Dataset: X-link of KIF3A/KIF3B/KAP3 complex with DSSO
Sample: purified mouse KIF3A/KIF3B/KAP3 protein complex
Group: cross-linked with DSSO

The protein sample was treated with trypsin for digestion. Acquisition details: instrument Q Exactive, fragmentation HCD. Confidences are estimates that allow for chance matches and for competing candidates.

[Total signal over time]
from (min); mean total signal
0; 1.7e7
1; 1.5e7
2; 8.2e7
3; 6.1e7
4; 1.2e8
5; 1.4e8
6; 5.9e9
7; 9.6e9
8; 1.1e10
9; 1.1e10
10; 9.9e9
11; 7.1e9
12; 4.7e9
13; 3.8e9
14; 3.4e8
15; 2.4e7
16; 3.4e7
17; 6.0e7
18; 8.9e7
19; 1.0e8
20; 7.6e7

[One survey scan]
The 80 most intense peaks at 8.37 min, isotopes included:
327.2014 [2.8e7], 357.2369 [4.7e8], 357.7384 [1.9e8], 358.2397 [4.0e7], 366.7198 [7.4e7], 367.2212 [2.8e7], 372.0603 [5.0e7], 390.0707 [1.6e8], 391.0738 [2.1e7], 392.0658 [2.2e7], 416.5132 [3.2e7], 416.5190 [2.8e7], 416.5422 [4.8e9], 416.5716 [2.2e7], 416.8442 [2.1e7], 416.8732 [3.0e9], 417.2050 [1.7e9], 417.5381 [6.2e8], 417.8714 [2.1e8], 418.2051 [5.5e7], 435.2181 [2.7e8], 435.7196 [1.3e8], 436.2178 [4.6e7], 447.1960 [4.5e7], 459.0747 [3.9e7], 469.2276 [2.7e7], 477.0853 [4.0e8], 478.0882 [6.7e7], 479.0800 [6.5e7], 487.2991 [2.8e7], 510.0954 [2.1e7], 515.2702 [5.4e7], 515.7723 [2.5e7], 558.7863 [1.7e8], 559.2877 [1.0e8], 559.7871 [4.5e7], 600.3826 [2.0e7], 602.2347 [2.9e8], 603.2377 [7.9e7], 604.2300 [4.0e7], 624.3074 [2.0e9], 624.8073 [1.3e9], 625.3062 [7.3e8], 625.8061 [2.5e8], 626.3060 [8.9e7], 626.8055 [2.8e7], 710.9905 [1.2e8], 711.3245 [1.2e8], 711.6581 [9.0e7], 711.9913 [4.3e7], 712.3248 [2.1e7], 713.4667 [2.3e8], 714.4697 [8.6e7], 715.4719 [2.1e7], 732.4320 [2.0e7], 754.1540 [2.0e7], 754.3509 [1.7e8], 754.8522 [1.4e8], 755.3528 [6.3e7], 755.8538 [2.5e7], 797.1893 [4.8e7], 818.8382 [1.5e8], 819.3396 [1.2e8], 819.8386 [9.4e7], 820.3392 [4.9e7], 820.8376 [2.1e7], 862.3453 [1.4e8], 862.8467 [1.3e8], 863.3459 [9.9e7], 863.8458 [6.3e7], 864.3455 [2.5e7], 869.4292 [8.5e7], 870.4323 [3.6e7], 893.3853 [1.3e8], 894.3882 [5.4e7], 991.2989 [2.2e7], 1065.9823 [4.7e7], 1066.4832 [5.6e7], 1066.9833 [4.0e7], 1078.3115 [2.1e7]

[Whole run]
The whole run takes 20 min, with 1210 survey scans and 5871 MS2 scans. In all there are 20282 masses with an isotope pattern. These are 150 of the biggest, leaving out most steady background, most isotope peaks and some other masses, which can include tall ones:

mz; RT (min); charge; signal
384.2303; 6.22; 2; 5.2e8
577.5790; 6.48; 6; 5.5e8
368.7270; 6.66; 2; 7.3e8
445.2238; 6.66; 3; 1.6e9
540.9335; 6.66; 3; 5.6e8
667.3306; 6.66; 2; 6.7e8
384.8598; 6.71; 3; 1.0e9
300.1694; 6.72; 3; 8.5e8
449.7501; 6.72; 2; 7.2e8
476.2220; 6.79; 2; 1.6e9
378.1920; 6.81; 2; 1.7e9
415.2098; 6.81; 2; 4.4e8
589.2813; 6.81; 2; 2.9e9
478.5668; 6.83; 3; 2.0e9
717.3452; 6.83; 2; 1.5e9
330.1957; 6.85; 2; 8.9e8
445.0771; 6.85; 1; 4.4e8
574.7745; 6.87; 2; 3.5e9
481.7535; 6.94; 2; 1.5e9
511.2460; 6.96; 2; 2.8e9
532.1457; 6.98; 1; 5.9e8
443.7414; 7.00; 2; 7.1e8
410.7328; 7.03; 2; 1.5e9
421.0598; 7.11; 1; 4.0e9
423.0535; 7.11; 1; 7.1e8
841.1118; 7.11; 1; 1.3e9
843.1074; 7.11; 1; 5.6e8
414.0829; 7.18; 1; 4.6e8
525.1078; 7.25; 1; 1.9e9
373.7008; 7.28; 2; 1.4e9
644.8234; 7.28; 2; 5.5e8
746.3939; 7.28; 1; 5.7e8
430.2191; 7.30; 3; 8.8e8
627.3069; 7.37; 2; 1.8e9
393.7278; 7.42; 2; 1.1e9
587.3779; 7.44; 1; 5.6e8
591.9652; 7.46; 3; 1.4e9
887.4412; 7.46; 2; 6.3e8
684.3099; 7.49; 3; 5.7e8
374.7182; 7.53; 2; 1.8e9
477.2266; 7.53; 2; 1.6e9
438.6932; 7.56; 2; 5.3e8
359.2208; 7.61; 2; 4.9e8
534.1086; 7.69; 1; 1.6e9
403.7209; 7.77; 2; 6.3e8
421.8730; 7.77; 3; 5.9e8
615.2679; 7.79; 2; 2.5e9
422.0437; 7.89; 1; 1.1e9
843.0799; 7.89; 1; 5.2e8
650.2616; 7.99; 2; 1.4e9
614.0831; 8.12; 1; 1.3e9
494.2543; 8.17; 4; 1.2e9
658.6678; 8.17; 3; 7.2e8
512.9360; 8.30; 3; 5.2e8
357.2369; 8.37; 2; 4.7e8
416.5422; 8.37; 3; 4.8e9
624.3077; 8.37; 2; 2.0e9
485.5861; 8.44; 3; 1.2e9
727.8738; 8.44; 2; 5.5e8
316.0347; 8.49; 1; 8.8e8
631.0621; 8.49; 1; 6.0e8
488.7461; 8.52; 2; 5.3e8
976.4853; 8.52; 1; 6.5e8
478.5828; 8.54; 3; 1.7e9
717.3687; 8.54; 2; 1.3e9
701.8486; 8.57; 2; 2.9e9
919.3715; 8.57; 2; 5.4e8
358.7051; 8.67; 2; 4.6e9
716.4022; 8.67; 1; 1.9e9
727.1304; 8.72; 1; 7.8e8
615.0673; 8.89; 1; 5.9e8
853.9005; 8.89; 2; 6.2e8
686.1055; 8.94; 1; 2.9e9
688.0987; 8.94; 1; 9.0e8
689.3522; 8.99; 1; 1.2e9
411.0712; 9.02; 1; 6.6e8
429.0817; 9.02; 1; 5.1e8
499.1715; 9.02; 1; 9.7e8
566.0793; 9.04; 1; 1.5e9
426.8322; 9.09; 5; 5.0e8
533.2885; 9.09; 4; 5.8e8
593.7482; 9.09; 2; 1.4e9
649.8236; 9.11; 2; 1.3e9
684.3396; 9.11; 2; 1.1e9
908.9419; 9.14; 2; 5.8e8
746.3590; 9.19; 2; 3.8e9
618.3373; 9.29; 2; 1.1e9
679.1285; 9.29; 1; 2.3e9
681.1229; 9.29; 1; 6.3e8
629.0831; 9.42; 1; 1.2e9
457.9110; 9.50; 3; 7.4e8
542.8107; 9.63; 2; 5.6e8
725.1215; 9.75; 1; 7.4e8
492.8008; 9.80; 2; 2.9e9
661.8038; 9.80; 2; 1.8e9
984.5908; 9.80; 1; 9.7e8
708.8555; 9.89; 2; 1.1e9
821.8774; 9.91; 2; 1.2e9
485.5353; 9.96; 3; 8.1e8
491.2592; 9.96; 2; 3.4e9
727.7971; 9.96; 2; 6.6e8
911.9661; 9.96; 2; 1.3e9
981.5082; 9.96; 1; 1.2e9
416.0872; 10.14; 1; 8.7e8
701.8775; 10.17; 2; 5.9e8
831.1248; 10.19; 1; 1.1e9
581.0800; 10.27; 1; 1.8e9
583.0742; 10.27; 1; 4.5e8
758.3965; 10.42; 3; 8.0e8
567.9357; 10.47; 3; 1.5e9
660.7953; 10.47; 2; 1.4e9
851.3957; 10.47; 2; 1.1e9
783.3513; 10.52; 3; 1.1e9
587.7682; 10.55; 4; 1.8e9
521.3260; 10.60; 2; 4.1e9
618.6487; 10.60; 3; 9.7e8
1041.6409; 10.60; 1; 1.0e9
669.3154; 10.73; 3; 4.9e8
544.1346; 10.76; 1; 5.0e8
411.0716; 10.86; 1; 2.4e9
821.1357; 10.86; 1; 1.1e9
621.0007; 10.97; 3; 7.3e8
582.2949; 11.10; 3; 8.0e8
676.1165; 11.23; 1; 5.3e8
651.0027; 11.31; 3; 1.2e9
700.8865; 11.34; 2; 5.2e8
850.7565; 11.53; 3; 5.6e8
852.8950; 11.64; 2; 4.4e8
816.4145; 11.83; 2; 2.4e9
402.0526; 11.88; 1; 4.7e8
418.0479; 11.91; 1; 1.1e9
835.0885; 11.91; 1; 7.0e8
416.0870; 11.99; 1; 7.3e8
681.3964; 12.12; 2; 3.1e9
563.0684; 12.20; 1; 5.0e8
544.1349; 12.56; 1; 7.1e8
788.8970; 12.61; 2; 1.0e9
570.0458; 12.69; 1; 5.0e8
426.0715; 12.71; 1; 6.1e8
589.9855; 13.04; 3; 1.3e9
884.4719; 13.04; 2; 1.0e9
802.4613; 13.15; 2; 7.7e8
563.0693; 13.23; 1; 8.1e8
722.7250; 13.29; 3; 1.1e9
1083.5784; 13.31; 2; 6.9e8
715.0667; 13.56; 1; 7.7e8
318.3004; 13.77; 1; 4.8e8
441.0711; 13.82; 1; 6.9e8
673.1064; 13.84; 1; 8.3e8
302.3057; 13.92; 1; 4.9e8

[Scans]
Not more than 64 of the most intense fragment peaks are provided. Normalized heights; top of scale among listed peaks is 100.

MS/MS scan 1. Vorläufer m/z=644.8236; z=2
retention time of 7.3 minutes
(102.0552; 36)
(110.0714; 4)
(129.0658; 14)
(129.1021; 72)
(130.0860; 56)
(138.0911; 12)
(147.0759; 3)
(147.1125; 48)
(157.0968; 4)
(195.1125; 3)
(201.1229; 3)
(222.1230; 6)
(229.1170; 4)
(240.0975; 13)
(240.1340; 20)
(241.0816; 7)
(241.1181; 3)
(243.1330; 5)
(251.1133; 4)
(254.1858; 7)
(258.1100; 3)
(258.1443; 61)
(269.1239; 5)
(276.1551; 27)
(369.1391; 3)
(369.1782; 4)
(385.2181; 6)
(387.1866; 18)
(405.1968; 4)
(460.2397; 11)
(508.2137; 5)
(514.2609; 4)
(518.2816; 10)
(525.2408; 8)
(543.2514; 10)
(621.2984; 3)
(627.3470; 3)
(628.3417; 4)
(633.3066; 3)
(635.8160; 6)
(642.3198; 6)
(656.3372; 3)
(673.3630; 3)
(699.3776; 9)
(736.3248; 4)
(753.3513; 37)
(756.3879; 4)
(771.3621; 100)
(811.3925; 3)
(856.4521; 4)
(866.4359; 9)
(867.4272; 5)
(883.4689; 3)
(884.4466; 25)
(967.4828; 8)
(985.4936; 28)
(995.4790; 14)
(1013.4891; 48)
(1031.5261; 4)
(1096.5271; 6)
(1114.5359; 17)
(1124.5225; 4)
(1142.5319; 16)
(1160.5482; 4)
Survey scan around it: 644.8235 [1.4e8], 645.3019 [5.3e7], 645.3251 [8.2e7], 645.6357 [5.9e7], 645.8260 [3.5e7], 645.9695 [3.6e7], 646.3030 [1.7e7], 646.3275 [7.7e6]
Sequences that fit:
#1 EQERLDIEEK, probability 0.99
Matched peaks: 102.0552 a1; 129.1021 y1-H2O; 130.0860 y1-NH3; 147.1125 y1; 201.1229 int LD-CO; 229.1170 int LD; 240.0975 b2-H2O; 241.0816 b2-NH3; 243.1330 int IE; 258.1100 b2; 258.1443 y2-H2O; 276.1551 y2; 369.1391 b3-H2O; 385.2181 int RLD; 387.1866 y3-H2O; 405.1968 y3; 514.2609 int ERLD; 518.2816 y4; 525.2408 b4-H2O; 543.2514 b4; 628.3417 a5; 633.3066 y5; 635.8160 precursor-H2O 2+; 656.3372 b5; 753.3513 b6-H2O; 771.3621 b6; 856.4521 a7; 866.4359 b7-H2O; 867.4272 b7-NH3; 884.4466 b7; 985.4936 a8; 995.4790 b8-H2O; 1013.4891 b8; 1031.5261 y8; 1114.5359 a9; 1124.5225 b9-H2O; 1142.5319 b9

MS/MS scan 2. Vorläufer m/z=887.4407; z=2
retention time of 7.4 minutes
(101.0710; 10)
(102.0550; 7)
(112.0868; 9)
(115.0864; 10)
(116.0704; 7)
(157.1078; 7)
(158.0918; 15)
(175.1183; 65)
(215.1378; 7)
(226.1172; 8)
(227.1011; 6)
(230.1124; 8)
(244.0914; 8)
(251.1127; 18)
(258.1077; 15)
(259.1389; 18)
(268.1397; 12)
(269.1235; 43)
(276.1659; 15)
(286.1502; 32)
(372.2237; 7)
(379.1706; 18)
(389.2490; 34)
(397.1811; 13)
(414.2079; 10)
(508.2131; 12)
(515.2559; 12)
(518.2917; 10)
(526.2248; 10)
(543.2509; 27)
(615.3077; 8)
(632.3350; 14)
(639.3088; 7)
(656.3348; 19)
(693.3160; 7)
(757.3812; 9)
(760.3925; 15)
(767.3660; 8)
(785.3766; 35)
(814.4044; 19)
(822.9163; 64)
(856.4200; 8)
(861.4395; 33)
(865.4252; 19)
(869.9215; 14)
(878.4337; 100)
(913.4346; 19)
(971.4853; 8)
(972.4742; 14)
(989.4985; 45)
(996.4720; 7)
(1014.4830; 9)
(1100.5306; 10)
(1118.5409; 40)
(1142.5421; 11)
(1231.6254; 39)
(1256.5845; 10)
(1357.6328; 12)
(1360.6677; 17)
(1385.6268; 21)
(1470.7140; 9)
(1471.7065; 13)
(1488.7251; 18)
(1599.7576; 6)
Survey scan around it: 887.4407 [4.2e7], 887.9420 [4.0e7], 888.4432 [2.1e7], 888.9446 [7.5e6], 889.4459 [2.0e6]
Sequences that fit:
#1 ERQELEQTQNELTR, probability 0.99
Matched peaks: 101.0710 imm(Q); 102.0550 a1; 112.0868 imm(R-NH3); 157.1078 y1-H2O; 158.0918 y1-NH3; 175.1183 y1; 215.1378 int LT; 230.1124 int QT; 244.0914 int NE; 258.1077 int QE; 259.1389 y2-NH3; 268.1397 b2-H2O; 269.1235 b2-NH3; 276.1659 y2; 286.1502 b2; 372.2237 y3-NH3; 389.2490 y3; 397.1811 b3-NH3; 414.2079 b3; 515.2559 a4; 518.2917 y4; 526.2248 b4-NH3; 543.2509 b4; 615.3077 y5-NH3; 632.3350 y5; 639.3088 b5-NH3; 656.3348 b5; 693.3160 b11 2+; 757.3812 a6; 760.3925 y6; 767.3660 b6-H2O; 785.3766 b6; 814.4044 y13-NH3 2+; 822.9163 y13 2+; 861.4395 y7; 878.4337 precursor-H2O 2+; 913.4346 b7; 971.4853 y8-H2O; 972.4742 y8-NH3; 989.4985 y8; 996.4720 b8-H2O; 1014.4830 b8; 1100.5306 y9-H2O; 1118.5409 y9; 1142.5421 b9; 1231.6254 y10; 1256.5845 b10; 1357.6328 a11; 1360.6677 y11; 1385.6268 b11; 1470.7140 y12-H2O; 1471.7065 y12-NH3; 1488.7251 y12; 1599.7576 b13

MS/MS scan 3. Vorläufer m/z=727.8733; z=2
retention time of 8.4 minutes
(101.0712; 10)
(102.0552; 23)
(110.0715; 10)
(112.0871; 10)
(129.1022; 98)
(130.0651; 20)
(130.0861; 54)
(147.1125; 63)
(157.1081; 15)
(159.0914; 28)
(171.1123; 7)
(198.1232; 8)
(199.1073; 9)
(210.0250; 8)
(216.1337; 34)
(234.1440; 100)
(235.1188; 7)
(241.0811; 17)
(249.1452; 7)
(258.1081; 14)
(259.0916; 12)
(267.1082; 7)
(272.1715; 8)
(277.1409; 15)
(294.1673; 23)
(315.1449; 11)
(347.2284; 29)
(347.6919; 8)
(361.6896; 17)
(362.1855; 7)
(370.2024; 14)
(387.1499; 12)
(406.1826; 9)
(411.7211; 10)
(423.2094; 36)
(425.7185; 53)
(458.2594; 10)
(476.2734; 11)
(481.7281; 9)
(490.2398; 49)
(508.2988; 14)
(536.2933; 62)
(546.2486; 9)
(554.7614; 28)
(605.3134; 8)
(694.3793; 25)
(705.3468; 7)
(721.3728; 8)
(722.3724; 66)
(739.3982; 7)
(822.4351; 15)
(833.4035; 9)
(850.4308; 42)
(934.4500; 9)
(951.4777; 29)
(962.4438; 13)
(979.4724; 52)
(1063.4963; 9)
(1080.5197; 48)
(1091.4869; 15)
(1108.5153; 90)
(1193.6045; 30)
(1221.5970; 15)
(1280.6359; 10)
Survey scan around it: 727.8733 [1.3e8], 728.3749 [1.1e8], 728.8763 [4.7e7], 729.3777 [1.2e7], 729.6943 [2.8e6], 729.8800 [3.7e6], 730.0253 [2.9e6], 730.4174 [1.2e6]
Sequences that fit:
#1 RHELWQEELSK, probability 0.99
Matched peaks: 101.0712 imm(Q); 102.0552 imm(E); 110.0715 imm(H); 112.0871 imm(R-NH3); 129.1022 y1-H2O; 130.0861 y1-NH3; 147.1125 y1; 159.0914 imm(W); 216.1337 y2-H2O; 234.1440 y2; 241.0811 int EE-H2O; 258.1081 int QE; 259.0916 int EE; 267.1082 int HE; 277.1409 b2-NH3; 294.1673 b2; 315.1449 int WQ; 347.2284 y3; 361.6896 b5 2+; 387.1499 int QEE; 406.1826 b3-NH3; 423.2094 b3; 425.7185 b6 2+; 458.2594 y4-H2O; 476.2734 y4; 481.7281 b7-NH3 2+; 490.2398 b7 2+; 508.2988 a4; 536.2933 b4; 546.2486 b8-NH3 2+; 554.7614 b8 2+; 605.3134 y5; 694.3793 a5; 705.3468 b5-NH3; 722.3724 b5; 822.4351 a6; 833.4035 b6-NH3; 850.4308 b6; 951.4777 a7; 962.4438 b7-NH3; 979.4724 b7; 1080.5197 a8; 1091.4869 b8-NH3; 1108.5153 b8; 1193.6045 a9; 1221.5970 b9; 1280.6359 y10-H2O

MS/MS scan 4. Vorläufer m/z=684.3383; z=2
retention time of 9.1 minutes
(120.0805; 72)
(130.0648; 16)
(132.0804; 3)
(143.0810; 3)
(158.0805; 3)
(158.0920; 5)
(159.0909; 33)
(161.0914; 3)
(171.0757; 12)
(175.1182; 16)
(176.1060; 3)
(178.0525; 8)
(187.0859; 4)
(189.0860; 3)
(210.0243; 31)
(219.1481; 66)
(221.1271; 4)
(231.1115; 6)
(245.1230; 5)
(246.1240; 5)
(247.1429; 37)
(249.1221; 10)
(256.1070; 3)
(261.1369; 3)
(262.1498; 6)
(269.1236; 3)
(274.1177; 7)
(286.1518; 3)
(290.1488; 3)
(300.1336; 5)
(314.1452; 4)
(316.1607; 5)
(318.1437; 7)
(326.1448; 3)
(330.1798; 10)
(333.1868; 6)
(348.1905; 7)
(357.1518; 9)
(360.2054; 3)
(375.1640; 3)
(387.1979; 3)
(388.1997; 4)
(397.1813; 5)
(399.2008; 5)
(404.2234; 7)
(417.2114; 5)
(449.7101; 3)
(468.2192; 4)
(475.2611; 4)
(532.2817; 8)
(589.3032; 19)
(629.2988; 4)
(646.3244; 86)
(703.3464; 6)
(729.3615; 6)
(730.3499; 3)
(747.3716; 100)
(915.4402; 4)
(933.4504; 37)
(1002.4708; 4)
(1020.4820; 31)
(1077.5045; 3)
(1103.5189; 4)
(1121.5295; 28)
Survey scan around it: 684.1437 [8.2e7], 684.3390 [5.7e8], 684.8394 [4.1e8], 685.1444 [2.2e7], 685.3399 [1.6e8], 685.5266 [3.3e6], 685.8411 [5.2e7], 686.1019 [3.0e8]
Sequences that fit:
#1 VFTSWTGGGAAASR, probability 0.99
Matched peaks: 120.0805 imm(F); 143.0810 int AA; 158.0920 y1-NH3; 159.0909 imm(W); 161.0914 int TS-CO; 171.0757 int TS-H2O; 175.1182 y1; 189.0860 int TS; 219.1481 a2; 221.1271 int FT-CO; 231.1115 int FT-H2O; 245.1230 y2-NH3; 246.1240 int SW-CO; 247.1429 b2; 249.1221 int FT; 256.1070 int SW-H2O; 262.1498 y2; 274.1177 int SW; 286.1518 y7-H2O 2+; 316.1607 y3-NH3; 330.1798 b3-H2O; 333.1868 y3; 348.1905 b3; 357.1518 int TSW-H2O; 375.1640 int TSW; 387.1979 y4-NH3; 404.2234 y4; 417.2114 b4-H2O; 475.2611 y5; 532.2817 y6; 589.3032 y7; 629.2988 y8-NH3; 646.3244 y8; 729.3615 y9-H2O; 730.3499 y9-NH3; 747.3716 y9; 915.4402 y10-H2O; 933.4504 y10; 1002.4708 y11-H2O; 1020.4820 y11; 1103.5189 y12-H2O; 1121.5295 y12

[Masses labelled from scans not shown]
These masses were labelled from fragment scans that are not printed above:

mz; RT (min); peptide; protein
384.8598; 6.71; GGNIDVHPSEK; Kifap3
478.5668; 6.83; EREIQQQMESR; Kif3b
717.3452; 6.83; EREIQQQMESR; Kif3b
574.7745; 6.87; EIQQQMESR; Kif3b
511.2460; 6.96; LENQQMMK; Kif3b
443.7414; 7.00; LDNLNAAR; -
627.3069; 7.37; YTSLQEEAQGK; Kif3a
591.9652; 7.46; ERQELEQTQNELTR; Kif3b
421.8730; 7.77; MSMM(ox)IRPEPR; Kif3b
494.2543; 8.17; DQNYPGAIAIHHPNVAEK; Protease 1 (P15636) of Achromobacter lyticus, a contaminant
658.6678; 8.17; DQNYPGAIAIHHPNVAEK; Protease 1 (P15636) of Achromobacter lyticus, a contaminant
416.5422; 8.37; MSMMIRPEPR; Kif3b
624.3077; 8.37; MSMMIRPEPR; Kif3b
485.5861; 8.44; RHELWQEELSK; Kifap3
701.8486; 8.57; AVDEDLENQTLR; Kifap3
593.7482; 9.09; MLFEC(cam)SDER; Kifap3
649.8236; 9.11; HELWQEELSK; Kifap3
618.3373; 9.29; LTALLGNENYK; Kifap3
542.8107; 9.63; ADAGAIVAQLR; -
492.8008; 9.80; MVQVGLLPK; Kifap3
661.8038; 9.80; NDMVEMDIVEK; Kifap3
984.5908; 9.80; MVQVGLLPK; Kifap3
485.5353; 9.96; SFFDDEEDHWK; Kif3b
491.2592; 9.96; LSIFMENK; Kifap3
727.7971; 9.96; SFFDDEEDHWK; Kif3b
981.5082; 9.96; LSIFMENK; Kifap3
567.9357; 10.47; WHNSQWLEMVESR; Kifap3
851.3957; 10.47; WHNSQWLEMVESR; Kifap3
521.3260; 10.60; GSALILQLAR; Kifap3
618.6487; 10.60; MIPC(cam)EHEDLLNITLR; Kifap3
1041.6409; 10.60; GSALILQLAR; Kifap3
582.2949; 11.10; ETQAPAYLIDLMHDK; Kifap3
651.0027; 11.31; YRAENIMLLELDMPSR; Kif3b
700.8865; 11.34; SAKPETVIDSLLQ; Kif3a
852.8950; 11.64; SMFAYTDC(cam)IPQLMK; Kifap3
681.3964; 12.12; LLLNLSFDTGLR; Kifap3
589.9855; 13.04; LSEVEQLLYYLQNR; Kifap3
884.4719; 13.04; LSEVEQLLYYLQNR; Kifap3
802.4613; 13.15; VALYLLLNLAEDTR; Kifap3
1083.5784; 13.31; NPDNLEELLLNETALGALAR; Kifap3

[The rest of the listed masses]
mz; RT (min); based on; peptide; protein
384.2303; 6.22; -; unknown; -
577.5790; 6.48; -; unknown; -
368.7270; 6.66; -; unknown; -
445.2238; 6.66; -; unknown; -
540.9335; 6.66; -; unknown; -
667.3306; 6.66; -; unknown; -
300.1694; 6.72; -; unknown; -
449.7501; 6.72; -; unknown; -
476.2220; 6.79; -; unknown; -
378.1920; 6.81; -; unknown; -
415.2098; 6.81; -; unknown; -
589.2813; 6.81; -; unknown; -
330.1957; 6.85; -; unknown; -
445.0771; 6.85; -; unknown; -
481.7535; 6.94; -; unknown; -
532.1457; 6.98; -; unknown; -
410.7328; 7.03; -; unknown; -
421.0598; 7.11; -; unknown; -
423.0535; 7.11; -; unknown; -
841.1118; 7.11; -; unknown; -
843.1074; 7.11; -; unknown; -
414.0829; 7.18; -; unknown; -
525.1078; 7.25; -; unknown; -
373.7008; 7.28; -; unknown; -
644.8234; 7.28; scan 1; EQERLDIEEK; Kif3a
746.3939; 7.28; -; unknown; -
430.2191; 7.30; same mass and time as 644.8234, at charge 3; EQERLDIEEK; Kif3a
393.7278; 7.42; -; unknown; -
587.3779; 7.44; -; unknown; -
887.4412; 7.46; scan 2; ERQELEQTQNELTR; Kif3b
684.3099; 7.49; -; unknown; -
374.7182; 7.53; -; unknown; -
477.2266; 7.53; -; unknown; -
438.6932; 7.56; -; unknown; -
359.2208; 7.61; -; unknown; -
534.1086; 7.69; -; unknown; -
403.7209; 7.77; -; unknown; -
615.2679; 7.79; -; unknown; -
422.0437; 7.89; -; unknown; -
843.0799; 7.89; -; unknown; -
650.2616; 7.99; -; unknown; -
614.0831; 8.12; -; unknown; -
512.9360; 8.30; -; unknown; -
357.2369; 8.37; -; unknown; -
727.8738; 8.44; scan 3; RHELWQEELSK; Kifap3
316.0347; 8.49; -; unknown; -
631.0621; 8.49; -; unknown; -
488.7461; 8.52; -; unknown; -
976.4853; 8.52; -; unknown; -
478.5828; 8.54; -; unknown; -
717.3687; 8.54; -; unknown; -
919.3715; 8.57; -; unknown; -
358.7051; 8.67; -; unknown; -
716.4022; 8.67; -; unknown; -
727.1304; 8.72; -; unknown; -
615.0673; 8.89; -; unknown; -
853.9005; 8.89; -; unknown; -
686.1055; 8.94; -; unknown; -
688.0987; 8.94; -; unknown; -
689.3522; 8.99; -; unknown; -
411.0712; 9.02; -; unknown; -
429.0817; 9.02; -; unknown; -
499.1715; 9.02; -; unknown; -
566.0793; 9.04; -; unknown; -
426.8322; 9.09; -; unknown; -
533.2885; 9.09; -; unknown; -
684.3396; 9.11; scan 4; VFTSWTGGGAAASR; Protease 1 (P15636) of Achromobacter lyticus, a contaminant
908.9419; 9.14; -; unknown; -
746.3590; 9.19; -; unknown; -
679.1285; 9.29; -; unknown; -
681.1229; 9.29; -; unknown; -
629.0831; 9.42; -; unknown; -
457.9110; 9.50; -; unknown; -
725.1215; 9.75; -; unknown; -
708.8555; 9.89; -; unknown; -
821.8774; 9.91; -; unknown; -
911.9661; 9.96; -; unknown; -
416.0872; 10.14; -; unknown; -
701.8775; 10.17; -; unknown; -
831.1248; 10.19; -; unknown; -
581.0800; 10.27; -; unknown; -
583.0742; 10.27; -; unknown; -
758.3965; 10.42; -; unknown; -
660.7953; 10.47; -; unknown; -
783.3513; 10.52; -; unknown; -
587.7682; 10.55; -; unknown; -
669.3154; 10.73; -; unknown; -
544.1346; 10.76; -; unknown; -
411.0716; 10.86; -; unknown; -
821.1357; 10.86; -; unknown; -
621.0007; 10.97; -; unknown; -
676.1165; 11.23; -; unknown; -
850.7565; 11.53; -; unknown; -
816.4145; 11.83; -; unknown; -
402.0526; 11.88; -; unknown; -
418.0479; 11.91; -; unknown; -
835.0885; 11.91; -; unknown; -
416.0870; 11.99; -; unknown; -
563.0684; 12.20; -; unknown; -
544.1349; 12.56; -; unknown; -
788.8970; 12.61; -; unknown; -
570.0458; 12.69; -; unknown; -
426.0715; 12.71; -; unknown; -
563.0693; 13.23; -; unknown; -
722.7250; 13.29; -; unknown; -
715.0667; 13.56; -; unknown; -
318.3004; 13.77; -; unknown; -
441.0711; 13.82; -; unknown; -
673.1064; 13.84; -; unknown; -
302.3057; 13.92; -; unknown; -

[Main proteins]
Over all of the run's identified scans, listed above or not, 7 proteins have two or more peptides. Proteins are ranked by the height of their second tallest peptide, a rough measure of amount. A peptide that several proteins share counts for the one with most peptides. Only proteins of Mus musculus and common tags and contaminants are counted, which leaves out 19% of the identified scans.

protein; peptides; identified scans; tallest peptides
Kinesin-like protein KIF3B (Kif3b, Q61771); 26; 79; 3.6e9 3.5e9 2.8e9
Kinesin-associated protein 3 (Kifap3, P70188); 51; 112; 4.1e9 3.4e9 3.1e9
Protease 1 (P15636, Achromobacter lyticus), a common contaminant; 7; 15; 1.1e9 7.2e8 3.3e8
Kinesin-like protein KIF3A (Kif3a, P28741); 13; 20; 1.8e9 5.8e8 5.5e8
Serine protease 1 (PRSS1, P00760, Bos taurus), a common contaminant; 5; 11; 9.5e8 3.7e8 2.9e8
Keratin, type I cytoskeletal 10 (KRT10, P13645, Homo sapiens), a common contaminant; 5; 5; 4.7e7 3.8e7 3.1e7
Keratin, type II cytoskeletal 1 (KRT1, P04264, Homo sapiens), a common contaminant; 6; 6; 3.9e7 2.5e7 2.1e7